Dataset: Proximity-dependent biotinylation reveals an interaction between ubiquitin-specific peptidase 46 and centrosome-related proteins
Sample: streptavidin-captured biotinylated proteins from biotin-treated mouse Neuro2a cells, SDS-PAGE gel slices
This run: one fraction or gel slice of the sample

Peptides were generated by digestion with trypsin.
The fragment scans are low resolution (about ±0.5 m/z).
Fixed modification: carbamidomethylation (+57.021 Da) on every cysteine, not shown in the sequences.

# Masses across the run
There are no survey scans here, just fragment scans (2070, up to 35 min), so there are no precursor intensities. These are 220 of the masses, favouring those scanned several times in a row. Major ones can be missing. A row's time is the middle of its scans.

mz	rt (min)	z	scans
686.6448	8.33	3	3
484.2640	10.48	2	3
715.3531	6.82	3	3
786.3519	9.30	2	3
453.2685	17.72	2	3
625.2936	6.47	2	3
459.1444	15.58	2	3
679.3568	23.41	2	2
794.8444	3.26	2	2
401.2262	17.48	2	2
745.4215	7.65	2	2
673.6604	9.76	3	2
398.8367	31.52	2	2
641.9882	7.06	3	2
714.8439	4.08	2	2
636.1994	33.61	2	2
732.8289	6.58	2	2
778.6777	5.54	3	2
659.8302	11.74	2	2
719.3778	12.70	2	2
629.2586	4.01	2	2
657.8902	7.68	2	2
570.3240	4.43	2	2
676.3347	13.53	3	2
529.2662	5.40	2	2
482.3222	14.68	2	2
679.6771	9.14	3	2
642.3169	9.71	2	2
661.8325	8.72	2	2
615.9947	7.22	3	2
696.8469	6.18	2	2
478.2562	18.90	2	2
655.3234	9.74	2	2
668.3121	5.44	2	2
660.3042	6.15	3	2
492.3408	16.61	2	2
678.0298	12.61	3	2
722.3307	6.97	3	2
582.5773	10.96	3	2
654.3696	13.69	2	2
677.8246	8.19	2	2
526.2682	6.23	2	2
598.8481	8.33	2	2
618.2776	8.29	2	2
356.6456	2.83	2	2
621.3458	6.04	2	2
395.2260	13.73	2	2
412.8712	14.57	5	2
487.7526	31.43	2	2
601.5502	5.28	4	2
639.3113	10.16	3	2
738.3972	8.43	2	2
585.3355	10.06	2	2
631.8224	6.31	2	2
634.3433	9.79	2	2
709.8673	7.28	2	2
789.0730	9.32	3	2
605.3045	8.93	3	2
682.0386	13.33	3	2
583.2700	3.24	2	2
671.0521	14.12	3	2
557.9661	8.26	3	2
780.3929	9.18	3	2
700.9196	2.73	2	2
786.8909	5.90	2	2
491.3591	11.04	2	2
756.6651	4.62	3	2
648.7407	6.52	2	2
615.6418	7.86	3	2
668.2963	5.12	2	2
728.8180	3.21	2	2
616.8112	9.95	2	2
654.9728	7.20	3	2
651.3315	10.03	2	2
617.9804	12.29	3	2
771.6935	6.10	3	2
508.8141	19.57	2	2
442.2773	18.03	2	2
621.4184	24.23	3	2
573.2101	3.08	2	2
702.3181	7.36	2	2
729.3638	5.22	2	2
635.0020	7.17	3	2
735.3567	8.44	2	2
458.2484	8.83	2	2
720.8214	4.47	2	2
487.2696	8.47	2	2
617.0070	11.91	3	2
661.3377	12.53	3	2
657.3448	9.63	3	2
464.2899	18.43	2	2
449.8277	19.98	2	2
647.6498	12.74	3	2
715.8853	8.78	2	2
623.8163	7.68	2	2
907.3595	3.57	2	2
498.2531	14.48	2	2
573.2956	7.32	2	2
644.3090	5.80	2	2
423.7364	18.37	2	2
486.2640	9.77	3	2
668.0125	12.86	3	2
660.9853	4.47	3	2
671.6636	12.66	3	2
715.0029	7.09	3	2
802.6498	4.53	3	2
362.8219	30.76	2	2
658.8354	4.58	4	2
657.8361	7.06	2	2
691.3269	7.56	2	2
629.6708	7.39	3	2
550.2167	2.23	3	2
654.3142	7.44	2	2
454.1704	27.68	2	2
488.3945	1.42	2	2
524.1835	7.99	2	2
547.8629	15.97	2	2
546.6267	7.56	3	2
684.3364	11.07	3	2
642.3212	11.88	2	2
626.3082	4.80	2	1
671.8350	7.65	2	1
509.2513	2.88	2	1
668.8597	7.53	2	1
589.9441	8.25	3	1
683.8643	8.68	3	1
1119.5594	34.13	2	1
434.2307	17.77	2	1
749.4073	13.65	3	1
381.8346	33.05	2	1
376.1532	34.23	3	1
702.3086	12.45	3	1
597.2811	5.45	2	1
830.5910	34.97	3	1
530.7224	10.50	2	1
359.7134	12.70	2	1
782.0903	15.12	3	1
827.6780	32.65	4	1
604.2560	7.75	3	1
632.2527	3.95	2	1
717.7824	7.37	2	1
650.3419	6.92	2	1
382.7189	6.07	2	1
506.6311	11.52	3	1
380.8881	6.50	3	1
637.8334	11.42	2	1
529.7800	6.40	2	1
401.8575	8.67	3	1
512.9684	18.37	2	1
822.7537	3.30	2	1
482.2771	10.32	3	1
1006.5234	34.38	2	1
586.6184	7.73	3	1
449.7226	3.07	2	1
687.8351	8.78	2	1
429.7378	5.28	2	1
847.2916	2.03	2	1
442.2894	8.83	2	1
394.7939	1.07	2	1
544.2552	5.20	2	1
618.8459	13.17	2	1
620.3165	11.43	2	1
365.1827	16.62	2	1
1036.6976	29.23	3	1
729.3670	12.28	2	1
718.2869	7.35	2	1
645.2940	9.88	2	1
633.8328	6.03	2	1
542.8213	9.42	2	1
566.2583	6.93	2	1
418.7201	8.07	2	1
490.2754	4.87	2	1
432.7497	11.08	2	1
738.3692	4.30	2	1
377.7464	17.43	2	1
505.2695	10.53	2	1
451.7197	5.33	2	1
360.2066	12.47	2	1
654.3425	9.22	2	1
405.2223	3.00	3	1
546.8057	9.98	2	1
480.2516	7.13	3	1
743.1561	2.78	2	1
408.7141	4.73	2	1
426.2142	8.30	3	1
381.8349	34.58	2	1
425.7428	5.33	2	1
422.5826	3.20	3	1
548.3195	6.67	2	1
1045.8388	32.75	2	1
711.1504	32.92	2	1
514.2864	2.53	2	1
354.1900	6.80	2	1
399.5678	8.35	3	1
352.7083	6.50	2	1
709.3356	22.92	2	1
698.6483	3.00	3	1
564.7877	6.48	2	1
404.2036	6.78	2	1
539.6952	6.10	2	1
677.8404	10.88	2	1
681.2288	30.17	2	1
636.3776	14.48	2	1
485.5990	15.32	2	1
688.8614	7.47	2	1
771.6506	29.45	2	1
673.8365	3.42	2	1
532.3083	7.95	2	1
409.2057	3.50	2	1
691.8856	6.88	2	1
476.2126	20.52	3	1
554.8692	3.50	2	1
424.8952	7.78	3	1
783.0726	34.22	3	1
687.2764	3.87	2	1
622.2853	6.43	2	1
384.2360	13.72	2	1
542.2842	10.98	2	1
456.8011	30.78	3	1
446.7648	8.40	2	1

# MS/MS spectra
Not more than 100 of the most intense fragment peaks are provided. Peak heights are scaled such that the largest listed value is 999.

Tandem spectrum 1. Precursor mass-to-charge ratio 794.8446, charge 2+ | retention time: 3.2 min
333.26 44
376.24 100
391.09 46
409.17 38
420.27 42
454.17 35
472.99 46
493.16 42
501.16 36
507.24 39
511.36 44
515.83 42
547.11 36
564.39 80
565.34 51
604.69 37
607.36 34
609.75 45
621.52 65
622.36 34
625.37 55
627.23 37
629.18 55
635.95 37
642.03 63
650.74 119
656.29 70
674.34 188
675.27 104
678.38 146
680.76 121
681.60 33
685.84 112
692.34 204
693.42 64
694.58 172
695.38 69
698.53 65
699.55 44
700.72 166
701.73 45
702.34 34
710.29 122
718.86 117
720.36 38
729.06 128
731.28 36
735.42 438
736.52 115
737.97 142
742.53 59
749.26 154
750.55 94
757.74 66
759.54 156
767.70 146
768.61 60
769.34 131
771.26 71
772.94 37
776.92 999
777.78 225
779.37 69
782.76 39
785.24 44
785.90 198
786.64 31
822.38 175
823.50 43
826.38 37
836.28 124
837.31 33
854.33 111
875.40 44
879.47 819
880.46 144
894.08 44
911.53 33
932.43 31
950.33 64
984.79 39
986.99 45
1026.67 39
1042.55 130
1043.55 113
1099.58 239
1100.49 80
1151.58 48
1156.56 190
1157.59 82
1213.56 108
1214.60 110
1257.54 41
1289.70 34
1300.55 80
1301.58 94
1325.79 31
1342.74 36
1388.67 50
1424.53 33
Fragment assignments: 333.26: y3+, 420.27: y4+, 507.24: y5+, 564.39: y6+, 678.38: y8+, 735.42: y9+, 822.38: y10+, 879.47: y11+, 1042.55: y12+, 1099.58: y13+, 1156.56: y14+, 1213.56: y15+, 607.36: y15++, 1300.55: y16+, 694.58: y17++, 737.97: y18++, 376.24: b5+, 710.29: b9+, 854.33: b11+, 911.53: b12+, 729.06: y18-H2O++, 692.34: b9-H2O+, 749.26: b10-H2O+, 836.28: b11-H2O+, 950.33: b13-H2O+, 1151.58: b16-H2O+, 1424.53: b19-H2O+, 826.38: a11+, 785.90: precursor-H2O++, 693.42: b9-H2O+ iso1, 736.52: y9+ iso1, 823.50: y10+ iso1, 837.31: b11-H2O+ iso1, 880.46: y11+ iso1, 1100.49: y13+ iso1, 1157.59: y14+ iso1
Interpretation: GGSSSGGGYGSGGGGSSSVK - 99%
Source protein: Keratin, type II cytoskeletal 2 epidermal (KRT2, P35908, Homo sapiens) (or a close relative), a common contaminant

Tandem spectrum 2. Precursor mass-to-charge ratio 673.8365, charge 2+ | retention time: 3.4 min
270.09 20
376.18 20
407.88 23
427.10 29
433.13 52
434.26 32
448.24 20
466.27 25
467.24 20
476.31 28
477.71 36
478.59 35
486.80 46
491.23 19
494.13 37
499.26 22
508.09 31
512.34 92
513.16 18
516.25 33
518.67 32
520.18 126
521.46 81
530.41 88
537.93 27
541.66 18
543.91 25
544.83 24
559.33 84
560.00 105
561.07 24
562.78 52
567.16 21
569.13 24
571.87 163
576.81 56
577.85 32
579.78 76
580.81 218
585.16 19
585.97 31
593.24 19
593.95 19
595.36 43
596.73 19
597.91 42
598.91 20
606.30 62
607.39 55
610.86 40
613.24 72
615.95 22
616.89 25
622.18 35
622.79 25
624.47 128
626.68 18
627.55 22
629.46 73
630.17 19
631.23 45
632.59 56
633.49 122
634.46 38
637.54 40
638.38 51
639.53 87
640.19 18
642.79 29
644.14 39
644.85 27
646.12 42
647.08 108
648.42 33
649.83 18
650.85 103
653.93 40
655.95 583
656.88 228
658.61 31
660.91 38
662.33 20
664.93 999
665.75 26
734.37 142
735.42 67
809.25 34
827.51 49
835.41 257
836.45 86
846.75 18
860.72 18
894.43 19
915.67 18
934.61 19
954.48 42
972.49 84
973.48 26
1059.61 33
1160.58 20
Fragment assignments: 376.18: y4+, 433.13: y5+, 520.18: y6+, 633.49: y7+, 734.37: y8+, 835.41: y9+, 972.49: y10+, 530.41: y11++, 580.81: y12++, 624.47: y13++, 512.34: b5+, 613.24: b6+, 827.51: b8+, 521.46: y11-H2O++, 571.87: y12-H2O++, 494.13: b5-H2O+, 595.36: b6-H2O+, 664.93: precursor-H2O++, 513.16: b5+ iso1, 634.46: y7+ iso1, 735.42: y8+ iso1, 836.45: y9+ iso1, 973.48: y10+ iso1
Interpretation: VSTSHTTISGGGSR - 99%
Source protein: Keratin, type II cytoskeletal 1 (KRT1, P04264, Homo sapiens) (or a close relative), a common contaminant

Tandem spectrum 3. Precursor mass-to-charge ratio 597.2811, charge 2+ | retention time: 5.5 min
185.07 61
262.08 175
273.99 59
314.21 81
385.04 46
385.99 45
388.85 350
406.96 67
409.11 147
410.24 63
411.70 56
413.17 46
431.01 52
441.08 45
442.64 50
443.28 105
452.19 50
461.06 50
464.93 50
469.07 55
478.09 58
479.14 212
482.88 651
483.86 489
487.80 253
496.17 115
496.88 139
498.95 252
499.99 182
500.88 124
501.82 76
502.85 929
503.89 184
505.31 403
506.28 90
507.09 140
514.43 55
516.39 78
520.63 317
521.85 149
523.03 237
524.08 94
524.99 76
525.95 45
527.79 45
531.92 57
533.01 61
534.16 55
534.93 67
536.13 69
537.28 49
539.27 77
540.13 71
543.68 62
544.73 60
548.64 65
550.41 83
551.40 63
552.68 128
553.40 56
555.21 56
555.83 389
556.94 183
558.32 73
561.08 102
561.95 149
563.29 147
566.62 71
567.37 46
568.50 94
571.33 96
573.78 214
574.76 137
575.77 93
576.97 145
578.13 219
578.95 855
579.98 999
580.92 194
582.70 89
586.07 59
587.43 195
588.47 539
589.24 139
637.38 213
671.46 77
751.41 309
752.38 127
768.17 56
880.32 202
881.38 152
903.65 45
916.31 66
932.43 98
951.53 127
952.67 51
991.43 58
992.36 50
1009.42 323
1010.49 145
Fragment assignments: 262.08: y2+, 409.11: y3+, 523.03: y4+, 637.38: y5+, 751.41: y6+, 880.32: y7+, 1009.42: y8+, 505.31: y8++, 561.95: y9++, 185.07: b2+, 314.21: b3+, 443.28: b4+, 671.46: b6+, 932.43: b8+, 539.27: b5-H2O+, 588.47: precursor-H2O++, 524.08: y4+ iso1, 752.38: y6+ iso1, 1010.49: y8+ iso1
Interpretation: ALEENNNFSR - 99%
Source protein: Stathmin-3 (Stmn3, O70166)

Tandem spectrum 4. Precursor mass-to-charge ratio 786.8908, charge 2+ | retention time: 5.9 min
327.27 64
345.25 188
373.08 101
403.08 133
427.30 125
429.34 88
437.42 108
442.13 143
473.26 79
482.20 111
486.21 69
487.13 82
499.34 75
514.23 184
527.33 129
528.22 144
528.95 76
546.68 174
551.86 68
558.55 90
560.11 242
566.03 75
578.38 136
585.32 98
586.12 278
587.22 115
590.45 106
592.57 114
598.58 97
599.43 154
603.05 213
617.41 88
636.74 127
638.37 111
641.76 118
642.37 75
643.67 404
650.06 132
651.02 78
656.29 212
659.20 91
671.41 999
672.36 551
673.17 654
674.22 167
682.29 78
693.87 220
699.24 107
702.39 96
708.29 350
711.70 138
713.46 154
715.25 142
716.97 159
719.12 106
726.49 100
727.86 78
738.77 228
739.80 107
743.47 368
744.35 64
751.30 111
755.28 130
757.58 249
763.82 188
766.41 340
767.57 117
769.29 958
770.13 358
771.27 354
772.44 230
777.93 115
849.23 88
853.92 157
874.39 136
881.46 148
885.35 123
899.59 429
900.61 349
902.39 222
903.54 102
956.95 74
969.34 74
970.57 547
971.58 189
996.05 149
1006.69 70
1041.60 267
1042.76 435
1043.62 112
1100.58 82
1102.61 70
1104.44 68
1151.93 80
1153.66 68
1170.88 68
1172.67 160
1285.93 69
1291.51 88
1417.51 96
Fragment assignments: 345.25: y3+, 473.26: y4+, 671.41: y6+, 899.59: y8+, 970.57: y9+, 1041.60: y10+, 643.67: y12++, 708.29: y13++, 743.47: y14++, 403.08: b4+, 902.39: b9+, 1100.58: b11+, 327.27: y3-H2O+, 1153.66: y11-NH3+, 514.23: b5-H2O+, 585.32: b6-H2O+, 656.29: b7-H2O+, 777.93: precursor-H2O++, 672.36: y6+ iso1, 903.54: b9+ iso1, 971.58: y9+ iso1
Interpretation: SAEDEAADLPTKPTK - 99%
Source protein: PEST proteolytic signal-containing nuclear protein (Pcnp, Q6P8I4)

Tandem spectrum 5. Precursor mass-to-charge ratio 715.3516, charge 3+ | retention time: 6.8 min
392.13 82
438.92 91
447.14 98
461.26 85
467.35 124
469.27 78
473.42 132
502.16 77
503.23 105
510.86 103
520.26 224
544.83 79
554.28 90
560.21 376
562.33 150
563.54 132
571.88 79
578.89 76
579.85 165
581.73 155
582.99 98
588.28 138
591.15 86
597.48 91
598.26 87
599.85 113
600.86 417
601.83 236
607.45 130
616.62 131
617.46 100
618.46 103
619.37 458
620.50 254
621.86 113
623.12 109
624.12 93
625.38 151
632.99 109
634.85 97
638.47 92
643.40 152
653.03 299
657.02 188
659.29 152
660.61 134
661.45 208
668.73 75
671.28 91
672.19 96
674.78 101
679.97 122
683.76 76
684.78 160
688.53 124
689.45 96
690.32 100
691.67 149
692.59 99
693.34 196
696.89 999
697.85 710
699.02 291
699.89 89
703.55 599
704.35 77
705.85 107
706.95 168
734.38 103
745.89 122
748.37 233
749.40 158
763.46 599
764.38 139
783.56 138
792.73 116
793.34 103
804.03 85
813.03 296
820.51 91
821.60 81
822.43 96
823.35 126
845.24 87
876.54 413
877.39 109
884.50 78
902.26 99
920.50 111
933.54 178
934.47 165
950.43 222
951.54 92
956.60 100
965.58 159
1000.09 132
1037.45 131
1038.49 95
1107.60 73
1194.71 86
Fragment assignments: 392.13: y4+, 520.26: y5+, 619.37: y6+, 748.37: y7+, 876.54: y8+, 933.54: y9+, 510.86: y10++, 1107.60: y11+, 965.58: y18++, 950.43: b8+, 1037.45: b9+, 634.85: b12++, 763.46: b14++, 813.03: b15++, 920.50: b17++, 503.23: y5-NH3+, 877.39: y8+ iso1, 951.54: b8+ iso1, 1038.49: b9+ iso1
Interpretation: ITQIEHEVSSSGQEVQSSAK - 99%
Source protein: Keratin, type I cytoskeletal 9 (KRT9, P35527, Homo sapiens) (or a close relative), a common contaminant

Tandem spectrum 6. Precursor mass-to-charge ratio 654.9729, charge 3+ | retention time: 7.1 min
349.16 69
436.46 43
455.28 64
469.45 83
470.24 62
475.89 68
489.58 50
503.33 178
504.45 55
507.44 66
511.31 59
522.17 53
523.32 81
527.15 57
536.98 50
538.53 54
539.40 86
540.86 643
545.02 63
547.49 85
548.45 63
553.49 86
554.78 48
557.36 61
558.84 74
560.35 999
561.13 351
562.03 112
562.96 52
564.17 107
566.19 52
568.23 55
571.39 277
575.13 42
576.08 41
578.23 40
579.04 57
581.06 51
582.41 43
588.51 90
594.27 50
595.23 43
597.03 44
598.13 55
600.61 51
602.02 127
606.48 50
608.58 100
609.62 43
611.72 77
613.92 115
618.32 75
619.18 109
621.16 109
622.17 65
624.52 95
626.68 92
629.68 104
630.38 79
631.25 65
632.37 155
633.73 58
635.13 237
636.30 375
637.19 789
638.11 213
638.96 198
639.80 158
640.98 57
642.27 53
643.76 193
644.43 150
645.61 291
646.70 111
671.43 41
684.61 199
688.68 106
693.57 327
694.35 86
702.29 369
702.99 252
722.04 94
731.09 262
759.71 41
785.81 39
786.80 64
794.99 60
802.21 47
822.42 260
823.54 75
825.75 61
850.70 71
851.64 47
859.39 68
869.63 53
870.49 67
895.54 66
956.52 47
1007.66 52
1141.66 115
Fragment assignments: 503.33: y5+, 560.35: y6+, 822.42: y8+, 1007.66: y10+, 582.41: b6+, 956.52: b9+, 1141.66: b11+, 571.39: b11++, 702.29: b13++, 731.09: b14++, 693.57: b13-H2O++, 722.04: b14-H2O++, 823.54: y8+ iso1
Interpretation: NAHSATTWSGQYVGGAEAR - 99%
Source protein: Streptavidin (P22629, Streptomyces avidinii), a common contaminant

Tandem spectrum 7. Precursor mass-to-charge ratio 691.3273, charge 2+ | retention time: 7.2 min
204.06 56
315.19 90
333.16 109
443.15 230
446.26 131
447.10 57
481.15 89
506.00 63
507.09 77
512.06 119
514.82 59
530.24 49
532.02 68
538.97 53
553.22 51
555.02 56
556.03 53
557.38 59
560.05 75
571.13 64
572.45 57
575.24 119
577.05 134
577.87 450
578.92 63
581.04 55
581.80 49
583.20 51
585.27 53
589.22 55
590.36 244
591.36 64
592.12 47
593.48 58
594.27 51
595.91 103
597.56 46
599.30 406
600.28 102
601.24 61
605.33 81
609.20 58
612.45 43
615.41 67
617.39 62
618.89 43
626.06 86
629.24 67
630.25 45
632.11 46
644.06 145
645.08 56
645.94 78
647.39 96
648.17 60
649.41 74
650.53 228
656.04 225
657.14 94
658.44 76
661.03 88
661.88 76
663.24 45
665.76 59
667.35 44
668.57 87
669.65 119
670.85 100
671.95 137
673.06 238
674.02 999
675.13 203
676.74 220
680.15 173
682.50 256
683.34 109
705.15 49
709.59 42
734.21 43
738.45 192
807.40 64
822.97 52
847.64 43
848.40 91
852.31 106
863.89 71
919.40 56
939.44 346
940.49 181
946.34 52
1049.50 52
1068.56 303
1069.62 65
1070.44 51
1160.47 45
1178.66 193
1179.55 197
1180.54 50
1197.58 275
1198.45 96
Fragment assignments: 204.06: y2+, 333.16: y3+, 446.26: y4+, 575.24: y5+, 738.45: y6+, 852.31: y7+, 939.44: y8+, 1068.56: y9+, 1197.58: y10+, 599.30: y10++, 656.04: y11++, 443.15: b4+, 530.24: b5+, 807.40: b7+, 1049.50: b9+, 1178.66: b10+, 315.19: y3-H2O+, 557.38: y5-H2O+, 1179.55: y10-H2O+, 512.06: b5-H2O+, 919.40: b8-NH3+, 1160.47: b10-H2O+, 682.50: precursor-H2O++, 940.49: y8+ iso1, 1069.62: y9+ iso1, 1198.45: y10+ iso1
Interpretation: ALEESNYELEGK - 99%
Source protein: Keratin, type I cytoskeletal 10 (KRT10, P13645, Homo sapiens) (or a close relative), a common contaminant

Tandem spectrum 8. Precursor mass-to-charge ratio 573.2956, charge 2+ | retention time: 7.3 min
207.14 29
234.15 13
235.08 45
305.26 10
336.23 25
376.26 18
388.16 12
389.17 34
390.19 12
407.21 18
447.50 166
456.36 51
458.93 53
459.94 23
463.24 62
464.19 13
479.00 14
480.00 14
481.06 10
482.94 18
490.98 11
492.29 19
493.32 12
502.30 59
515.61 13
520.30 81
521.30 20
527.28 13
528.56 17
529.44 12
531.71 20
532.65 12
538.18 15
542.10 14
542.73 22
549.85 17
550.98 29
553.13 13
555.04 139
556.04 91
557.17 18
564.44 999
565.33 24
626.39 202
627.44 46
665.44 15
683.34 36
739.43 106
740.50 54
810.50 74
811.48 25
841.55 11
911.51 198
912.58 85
Fragment assignments: 463.24: y5+, 626.39: y6+, 739.43: y7+, 810.50: y8+, 911.51: y9+, 456.36: y9++, 235.08: b2+, 336.23: b3+, 520.30: b5+, 683.34: b6+, 447.50: y9-H2O++, 389.17: b4-H2O+, 502.30: b5-H2O+, 207.14: a2+, 564.44: precursor-H2O++, 390.19: b4-H2O+ iso1, 464.19: y5+ iso1, 521.30: b5+ iso1, 627.44: y6+ iso1, 740.50: y7+ iso1, 811.48: y8+ iso1, 912.58: y9+ iso1
Interpretation: YATALYSAASK - 99%
Source protein: ATP synthase peripheral stalk subunit OSCP, mitochondrial (Atp5po, Q9DB20)

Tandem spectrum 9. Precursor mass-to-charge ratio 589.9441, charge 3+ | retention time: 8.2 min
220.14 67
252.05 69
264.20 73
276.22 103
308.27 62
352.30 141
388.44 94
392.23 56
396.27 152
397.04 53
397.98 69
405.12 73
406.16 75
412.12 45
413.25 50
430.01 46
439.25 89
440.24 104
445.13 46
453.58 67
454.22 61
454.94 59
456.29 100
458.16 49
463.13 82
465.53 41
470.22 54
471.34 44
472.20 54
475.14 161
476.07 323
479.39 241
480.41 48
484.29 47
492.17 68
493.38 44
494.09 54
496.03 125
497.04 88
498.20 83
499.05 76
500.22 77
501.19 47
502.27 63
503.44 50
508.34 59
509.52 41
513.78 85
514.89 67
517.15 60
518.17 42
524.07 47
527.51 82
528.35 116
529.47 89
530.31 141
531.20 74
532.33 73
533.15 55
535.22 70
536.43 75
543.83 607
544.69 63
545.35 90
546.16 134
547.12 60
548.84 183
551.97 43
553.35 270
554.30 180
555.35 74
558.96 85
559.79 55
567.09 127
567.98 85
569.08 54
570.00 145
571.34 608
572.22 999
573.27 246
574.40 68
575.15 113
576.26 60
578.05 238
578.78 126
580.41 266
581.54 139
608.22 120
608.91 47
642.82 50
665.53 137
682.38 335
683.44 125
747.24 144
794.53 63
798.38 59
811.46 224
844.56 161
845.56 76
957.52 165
Fragment assignments: 276.22: y2+, 439.25: y3+, 553.35: y4+, 682.38: y5+, 811.46: y6+, 463.13: y7++, 527.51: y8++, 844.56: b7+, 957.52: b8+, 479.39: b8++, 543.83: b9++, 665.53: b11++, 747.24: b12++, 308.27: a3+, 683.44: y5+ iso1, 845.56: b7+ iso1
Interpretation: VVHSYEELEENYTR - 99%
Source protein: Pyruvate carboxylase, mitochondrial (Pc, Q05920)

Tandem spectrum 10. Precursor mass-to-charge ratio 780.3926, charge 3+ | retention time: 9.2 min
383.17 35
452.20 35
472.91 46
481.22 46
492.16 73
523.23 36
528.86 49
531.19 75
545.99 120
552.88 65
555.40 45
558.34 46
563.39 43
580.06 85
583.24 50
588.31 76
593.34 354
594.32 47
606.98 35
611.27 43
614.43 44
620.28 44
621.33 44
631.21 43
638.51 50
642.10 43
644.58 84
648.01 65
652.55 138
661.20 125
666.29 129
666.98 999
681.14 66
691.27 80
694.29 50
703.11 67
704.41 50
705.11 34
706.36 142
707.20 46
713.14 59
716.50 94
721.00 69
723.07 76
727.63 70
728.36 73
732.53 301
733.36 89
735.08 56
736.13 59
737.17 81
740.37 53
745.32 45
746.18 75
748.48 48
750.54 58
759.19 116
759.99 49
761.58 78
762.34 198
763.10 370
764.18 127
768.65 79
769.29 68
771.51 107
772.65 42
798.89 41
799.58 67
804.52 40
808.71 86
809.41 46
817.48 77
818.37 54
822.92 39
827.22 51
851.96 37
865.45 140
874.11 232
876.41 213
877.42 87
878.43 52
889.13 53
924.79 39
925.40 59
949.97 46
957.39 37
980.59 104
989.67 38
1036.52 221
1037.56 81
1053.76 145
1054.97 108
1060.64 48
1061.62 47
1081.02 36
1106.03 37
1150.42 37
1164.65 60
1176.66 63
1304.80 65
Fragment assignments: 492.16: y4+, 593.34: y5+, 706.36: y6+, 876.41: y8+, 1036.52: y9+, 1164.65: y10+, 563.39: b5+, 804.52: b7+, 1060.64: b9+, 652.55: b11++, 732.53: b12++, 874.11: b15++, 1053.76: b18++, 808.71: b14-H2O++, 594.32: y5+ iso1, 707.20: y6+ iso1, 877.42: y8+ iso1, 1037.56: y9+ iso1
Interpretation: LAQIHIQQQDQCVAITEESK - 99%
Source protein: Dynactin subunit 3 (Dctn3, Q9Z0Y1)

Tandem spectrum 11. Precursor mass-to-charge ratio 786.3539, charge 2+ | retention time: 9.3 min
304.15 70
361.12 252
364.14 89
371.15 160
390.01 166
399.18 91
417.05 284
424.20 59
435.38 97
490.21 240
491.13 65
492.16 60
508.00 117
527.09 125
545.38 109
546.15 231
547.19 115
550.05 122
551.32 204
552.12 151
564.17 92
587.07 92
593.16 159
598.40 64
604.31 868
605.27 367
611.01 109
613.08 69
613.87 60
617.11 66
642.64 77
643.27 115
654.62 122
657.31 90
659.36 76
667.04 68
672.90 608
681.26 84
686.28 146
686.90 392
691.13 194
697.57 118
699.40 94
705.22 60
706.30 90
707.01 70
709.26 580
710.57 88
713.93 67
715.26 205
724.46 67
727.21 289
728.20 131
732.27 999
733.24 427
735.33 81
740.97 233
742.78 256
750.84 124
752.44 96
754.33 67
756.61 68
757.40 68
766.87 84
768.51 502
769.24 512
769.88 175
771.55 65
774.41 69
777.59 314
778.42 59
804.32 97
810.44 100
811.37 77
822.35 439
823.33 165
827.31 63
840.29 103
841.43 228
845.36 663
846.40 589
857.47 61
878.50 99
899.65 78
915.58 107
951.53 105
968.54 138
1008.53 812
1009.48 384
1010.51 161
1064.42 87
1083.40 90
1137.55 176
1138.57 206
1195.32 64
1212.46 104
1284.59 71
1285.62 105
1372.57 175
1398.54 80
Fragment assignments: 304.15: y2+, 361.12: y3+, 490.21: y4+, 604.31: y5+, 732.27: y6+, 845.36: y7+, 1008.53: y8+, 1137.55: y9+, 1284.59: y10+, 686.28: y11++, 564.17: b5+, 727.21: b6+, 840.29: b7+, 968.54: b8+, 715.26: y6-NH3+, 827.31: y7-H2O+, 417.05: b4-H2O+, 546.15: b5-H2O+, 709.26: b6-H2O+, 822.35: b7-H2O+, 1064.42: b9-H2O+, 777.59: precursor-H2O++, 491.13: y4+ iso1, 605.27: y5+ iso1, 728.20: b6+ iso1, 733.24: y6+ iso1, 823.33: b7-H2O+ iso1, 1009.48: y8+ iso1
Interpretation: EASFEYLQNEGER - 99%
Source protein: Acetyl-CoA carboxylase 1 (Acaca, Q5SWU9) (or a close relative)

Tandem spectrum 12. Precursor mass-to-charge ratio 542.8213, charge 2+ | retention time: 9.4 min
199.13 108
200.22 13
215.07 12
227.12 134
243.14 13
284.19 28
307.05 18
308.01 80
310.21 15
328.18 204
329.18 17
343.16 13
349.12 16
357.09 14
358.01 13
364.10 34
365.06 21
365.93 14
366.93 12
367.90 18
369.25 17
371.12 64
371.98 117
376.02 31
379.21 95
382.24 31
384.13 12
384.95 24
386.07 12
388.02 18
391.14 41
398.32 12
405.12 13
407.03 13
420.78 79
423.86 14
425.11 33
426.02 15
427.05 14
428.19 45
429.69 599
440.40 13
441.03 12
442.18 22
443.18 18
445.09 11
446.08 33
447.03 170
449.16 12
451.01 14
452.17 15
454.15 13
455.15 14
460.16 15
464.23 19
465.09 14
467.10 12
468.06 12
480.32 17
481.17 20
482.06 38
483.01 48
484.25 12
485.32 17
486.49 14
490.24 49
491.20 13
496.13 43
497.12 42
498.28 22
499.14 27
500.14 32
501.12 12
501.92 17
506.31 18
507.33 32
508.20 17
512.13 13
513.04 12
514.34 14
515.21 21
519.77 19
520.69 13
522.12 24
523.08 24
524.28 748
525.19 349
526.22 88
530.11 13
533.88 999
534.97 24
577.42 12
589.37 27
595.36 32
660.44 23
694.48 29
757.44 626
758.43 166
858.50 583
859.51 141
Fragment assignments: 391.14: y3+, 490.24: y4+, 589.37: y5+, 660.44: y6+, 757.44: y7+, 379.21: y7++, 858.50: y8+, 429.69: y8++, 227.12: b2+, 328.18: b3+, 425.11: b4+, 496.13: b5+, 595.36: b6+, 694.48: b7+, 199.13: a2+, 533.88: precursor-H2O++, 491.20: y4+ iso1, 758.43: y7+ iso1, 859.51: y8+ iso1
Interpretation: LITPAVVSER - 99%
Source protein: Small ribosomal subunit protein eS25 (Rps25, P62852)

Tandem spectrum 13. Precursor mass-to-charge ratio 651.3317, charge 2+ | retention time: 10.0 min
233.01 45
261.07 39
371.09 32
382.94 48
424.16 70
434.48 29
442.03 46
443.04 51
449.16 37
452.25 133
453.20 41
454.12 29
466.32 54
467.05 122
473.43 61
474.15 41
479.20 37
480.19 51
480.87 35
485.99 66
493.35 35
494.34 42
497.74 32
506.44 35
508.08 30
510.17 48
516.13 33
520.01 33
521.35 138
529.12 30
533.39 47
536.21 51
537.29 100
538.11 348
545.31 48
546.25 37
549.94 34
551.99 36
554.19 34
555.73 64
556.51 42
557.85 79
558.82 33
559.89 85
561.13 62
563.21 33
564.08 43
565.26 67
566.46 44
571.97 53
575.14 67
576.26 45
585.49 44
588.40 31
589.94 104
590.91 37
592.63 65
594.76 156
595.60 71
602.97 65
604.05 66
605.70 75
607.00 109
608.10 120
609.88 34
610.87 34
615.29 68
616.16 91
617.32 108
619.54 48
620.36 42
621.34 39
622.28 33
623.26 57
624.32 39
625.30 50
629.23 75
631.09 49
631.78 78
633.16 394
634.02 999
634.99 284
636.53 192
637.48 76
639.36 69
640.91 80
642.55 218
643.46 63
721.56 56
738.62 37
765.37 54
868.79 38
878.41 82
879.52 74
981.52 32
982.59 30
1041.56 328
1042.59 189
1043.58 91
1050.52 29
Fragment assignments: 452.25: y4+, 565.26: y5+, 636.53: y6+, 878.41: y8+, 1041.56: y9+, 594.76: y10++, 424.16: b3+, 538.11: b4+, 981.52: b8+, 1050.52: b9-H2O+, 521.35: b4-NH3+ or y9++, 642.55: precursor-H2O++, 453.20: y4+ iso1, 637.48: y6+ iso1, 1042.59: y9+ iso1
Interpretation: IFYNQAIMSSK - 99%
Source protein: Methylcrotonoyl-CoA carboxylase beta chain, mitochondrial (Mccc2, Q3ULD5)

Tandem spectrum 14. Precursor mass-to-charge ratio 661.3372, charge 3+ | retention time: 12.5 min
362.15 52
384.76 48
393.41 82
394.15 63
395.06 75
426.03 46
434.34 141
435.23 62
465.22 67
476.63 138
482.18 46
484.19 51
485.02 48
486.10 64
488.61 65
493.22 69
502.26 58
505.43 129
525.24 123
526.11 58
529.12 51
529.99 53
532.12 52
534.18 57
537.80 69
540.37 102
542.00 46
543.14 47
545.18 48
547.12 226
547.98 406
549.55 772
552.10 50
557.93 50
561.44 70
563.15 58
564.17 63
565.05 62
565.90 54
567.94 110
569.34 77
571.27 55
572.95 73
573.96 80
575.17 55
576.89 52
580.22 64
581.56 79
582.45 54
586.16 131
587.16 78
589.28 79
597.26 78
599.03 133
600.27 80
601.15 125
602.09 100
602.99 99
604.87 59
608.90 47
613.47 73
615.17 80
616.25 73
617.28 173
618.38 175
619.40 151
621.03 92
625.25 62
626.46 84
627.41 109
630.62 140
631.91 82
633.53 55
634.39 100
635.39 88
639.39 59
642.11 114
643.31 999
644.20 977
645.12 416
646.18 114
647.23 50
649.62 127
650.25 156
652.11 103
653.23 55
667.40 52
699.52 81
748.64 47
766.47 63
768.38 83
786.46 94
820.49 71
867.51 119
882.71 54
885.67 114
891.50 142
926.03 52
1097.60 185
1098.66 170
Fragment assignments: 505.43: y4+, 766.47: y6+, 1097.60: y9+, 549.55: y9++, 599.03: y10++, 649.62: y11++, 891.50: y16++, 786.46: b8+, 885.67: b9+
Interpretation: TVTNAVVTVPAYFNDSQR - 99%
Source protein: Heat shock cognate 71 kDa protein (Hspa8, P63017)

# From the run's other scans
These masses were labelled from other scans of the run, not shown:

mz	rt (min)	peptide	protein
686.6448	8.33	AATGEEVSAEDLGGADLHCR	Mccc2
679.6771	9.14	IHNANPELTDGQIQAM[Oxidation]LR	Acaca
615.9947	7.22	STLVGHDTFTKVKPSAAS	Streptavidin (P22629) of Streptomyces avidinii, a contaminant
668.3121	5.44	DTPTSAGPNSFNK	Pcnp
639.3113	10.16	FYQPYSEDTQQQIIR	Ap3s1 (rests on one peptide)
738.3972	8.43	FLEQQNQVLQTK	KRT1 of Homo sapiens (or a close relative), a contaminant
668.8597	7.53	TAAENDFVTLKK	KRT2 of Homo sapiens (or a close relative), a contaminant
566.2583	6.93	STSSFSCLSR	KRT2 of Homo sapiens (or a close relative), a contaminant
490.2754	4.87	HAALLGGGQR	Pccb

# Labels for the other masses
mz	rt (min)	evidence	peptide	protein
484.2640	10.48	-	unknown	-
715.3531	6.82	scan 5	ITQIEHEVSSSGQEVQSSAK	KRT9 of Homo sapiens (or a close relative), a contaminant
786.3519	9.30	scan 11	EASFEYLQNEGER	Acaca (or a close relative)
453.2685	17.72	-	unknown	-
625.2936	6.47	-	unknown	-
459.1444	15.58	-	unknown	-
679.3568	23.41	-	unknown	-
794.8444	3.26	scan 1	GGSSSGGGYGSGGGGSSSVK	KRT2 of Homo sapiens (or a close relative), a contaminant
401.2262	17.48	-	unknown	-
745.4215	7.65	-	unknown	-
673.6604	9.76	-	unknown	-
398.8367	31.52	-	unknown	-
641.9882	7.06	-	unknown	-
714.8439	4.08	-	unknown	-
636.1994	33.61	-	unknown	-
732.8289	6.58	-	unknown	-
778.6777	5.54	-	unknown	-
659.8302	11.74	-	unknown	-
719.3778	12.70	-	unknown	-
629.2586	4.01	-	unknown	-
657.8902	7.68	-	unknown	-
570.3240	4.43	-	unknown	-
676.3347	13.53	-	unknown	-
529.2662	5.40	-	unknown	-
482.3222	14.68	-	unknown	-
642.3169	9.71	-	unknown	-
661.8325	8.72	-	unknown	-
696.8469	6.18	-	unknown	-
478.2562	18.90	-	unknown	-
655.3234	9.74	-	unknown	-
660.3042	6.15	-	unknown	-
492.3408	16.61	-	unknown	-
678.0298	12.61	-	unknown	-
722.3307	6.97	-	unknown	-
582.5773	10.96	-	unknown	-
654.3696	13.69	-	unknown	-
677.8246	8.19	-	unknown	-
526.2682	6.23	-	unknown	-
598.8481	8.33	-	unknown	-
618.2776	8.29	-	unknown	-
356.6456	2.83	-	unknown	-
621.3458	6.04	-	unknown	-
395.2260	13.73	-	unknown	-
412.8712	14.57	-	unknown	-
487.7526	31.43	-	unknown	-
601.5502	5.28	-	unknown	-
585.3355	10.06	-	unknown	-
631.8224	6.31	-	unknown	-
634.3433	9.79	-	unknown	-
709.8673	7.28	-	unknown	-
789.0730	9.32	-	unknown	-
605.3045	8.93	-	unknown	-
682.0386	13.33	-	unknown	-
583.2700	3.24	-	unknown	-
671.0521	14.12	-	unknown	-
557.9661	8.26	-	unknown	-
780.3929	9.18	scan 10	LAQIHIQQQDQCVAITEESK	Dctn3
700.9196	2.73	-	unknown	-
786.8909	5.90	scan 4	SAEDEAADLPTKPTK	Pcnp
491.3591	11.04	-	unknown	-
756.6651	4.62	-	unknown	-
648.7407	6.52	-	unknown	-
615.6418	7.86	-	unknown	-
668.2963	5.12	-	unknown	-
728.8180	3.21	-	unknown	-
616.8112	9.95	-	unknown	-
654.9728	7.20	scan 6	NAHSATTWSGQYVGGAEAR	Streptavidin (P22629) of Streptomyces avidinii, a contaminant
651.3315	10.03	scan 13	IFYNQAIMSSK	Mccc2
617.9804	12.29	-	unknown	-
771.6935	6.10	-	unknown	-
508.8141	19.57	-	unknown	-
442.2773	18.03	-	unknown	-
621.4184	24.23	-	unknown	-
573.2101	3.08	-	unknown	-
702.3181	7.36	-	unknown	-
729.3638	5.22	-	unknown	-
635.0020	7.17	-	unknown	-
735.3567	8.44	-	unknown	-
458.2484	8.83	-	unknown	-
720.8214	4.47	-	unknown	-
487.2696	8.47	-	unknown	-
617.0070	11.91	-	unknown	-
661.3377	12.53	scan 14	TVTNAVVTVPAYFNDSQR	Hspa8
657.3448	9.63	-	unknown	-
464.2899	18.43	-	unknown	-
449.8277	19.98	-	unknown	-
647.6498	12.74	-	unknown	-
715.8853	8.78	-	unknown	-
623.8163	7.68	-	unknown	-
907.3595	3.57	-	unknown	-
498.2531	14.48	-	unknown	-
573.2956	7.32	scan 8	YATALYSAASK	Atp5po
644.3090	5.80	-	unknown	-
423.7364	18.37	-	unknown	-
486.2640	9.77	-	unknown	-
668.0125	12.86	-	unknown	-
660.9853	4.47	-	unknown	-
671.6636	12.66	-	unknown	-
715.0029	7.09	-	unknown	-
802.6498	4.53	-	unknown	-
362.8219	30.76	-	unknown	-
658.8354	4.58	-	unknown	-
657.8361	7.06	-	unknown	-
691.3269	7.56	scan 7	ALEESNYELEGK	KRT10 of Homo sapiens (or a close relative), a contaminant
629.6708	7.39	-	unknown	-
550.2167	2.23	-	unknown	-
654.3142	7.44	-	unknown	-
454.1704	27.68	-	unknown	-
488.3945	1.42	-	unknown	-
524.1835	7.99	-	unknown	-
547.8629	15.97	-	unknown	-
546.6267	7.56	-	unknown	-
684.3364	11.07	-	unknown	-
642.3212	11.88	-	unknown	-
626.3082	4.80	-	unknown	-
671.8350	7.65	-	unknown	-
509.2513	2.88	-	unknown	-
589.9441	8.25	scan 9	VVHSYEELEENYTR	Pc
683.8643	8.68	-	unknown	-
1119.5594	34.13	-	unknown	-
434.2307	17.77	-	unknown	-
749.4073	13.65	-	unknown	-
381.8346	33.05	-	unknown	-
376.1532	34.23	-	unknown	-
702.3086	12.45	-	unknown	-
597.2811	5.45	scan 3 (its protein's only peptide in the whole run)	ALEENNNFSR	Stmn3 (rests on one peptide)
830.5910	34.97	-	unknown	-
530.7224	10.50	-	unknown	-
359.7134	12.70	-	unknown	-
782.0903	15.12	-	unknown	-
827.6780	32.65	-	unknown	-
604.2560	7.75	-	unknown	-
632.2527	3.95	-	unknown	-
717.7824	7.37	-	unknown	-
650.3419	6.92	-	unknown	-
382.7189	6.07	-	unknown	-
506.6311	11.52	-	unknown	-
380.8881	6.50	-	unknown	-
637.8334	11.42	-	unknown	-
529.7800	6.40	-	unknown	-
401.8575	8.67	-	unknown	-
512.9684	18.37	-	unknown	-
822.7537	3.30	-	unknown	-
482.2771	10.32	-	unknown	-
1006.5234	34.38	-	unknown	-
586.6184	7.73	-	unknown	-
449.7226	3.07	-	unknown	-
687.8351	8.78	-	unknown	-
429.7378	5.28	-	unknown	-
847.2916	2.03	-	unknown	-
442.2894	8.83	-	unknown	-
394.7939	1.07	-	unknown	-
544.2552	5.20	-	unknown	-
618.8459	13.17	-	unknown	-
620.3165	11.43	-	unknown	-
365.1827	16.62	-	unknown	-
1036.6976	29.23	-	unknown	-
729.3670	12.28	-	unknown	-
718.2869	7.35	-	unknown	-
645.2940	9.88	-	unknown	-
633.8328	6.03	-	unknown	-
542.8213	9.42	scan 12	LITPAVVSER	Rps25
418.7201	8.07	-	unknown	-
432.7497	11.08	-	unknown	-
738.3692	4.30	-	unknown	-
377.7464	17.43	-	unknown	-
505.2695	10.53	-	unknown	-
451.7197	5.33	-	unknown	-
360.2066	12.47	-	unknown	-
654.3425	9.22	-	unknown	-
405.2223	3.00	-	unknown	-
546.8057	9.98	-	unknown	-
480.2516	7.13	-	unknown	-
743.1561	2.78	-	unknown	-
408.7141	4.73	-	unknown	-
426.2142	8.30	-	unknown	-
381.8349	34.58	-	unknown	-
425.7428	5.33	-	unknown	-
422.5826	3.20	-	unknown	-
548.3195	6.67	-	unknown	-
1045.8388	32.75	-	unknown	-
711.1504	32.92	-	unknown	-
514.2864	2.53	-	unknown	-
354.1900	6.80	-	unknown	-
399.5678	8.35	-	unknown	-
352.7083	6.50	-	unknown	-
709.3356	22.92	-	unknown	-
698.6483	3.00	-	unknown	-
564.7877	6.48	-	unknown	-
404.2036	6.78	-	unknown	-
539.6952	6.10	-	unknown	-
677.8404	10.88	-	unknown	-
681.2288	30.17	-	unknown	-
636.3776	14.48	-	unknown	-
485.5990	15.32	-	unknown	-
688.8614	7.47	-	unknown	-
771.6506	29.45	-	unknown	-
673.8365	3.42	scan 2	VSTSHTTISGGGSR	KRT1 of Homo sapiens (or a close relative), a contaminant
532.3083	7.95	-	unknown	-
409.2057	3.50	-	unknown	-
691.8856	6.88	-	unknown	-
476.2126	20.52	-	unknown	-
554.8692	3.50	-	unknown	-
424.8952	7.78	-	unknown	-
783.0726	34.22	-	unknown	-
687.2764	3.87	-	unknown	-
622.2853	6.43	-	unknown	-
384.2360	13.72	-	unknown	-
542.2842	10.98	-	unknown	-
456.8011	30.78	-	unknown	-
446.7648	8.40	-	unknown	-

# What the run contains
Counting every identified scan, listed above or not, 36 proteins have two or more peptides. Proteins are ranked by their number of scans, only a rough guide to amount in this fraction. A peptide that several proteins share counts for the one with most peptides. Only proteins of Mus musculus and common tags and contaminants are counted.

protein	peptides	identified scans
Keratin, type II cytoskeletal 1 (KRT1, P04264, Homo sapiens), a common contaminant	23	30
Keratin, type II cytoskeletal 2 epidermal (KRT2, P35908, Homo sapiens), a common contaminant	17	22
Keratin, type I cytoskeletal 10 (KRT10, P13645, Homo sapiens), a common contaminant	13	17
Acetyl-CoA carboxylase 1 (Acaca, Q5SWU9)	10	13
Transgelin-2 (Tagln2, Q9WVA4)	7	10
Heat shock protein beta-8 (Hspb8, Q9JK92)	6	10
Keratin, type I cytoskeletal 9 (KRT9, P35527, Homo sapiens), a common contaminant	6	8
PEST proteolytic signal-containing nuclear protein (Pcnp, Q6P8I4)	5	6
Large ribosomal subunit protein uL6 (Rpl9, P51410)	4	6
Small ribosomal subunit protein eS25 (Rps25, P62852)	5	5
Propionyl-CoA carboxylase alpha chain, mitochondrial (Pcca, Q91ZA3)	5	5
Keratin, type I cytoskeletal 14 (KRT14, P02533, Homo sapiens), a common contaminant	5	5
Keratin, type II cytoskeletal 5 (KRT5, P13647, Homo sapiens), a common contaminant	4	4
ATP synthase peripheral stalk subunit OSCP, mitochondrial (Atp5po, Q9DB20)	3	4
Heat shock cognate 71 kDa protein (Hspa8, P63017)	3	4
Methylcrotonoyl-CoA carboxylase subunit alpha, mitochondrial (Mccc1, Q99MR8)	3	4
Methylcrotonoyl-CoA carboxylase beta chain, mitochondrial (Mccc2, Q3ULD5)	3	4
Pyruvate carboxylase, mitochondrial (Pc, Q05920)	3	4
Streptavidin (P22629, Streptomyces avidinii), a common contaminant	3	4
Proteasome subunit beta type-5 (Psmb5, O55234)	3	3
Small ribosomal subunit protein uS13 (Rps18, P62270)	3	3
Vacuolar ATPase assembly protein VMA22 (Vma22, Q8VE99)	3	3
Cilia- and flagella-associated protein 20 (Cfap20, Q8BTU1)	3	3
Peroxiredoxin-2 (Prdx2, Q61171)	2	3
Dynactin subunit 3 (Dctn3, Q9Z0Y1)	2	2
Ras-related protein Rab-7a (Rab7a, P51150)	2	2
Propionyl-CoA carboxylase beta chain, mitochondrial (Pccb, Q99MN9)	2	2
Peroxiredoxin-1 (Prdx1, P35700)	2	2
Stomatin (Stom, P54116)	2	2
CDP-diacylglycerol--inositol 3-phosphatidyltransferase (Cdipt, Q8VDP6)	2	2
Peptidyl-prolyl cis-trans isomerase FKBP11 (Fkbp11, Q9D1M7)	2	2
Peptidyl-prolyl cis-trans isomerase B (Ppib, P24369)	2	2
T-complex protein 1 subunit theta (Cct8, P42932)	2	2
Stathmin-2 (Stmn2, P55821)	2	2
T-complex protein 1 subunit delta (Cct4, P80315)	2	2
Trypsin (P00761, Sus scrofa), a common contaminant	2	2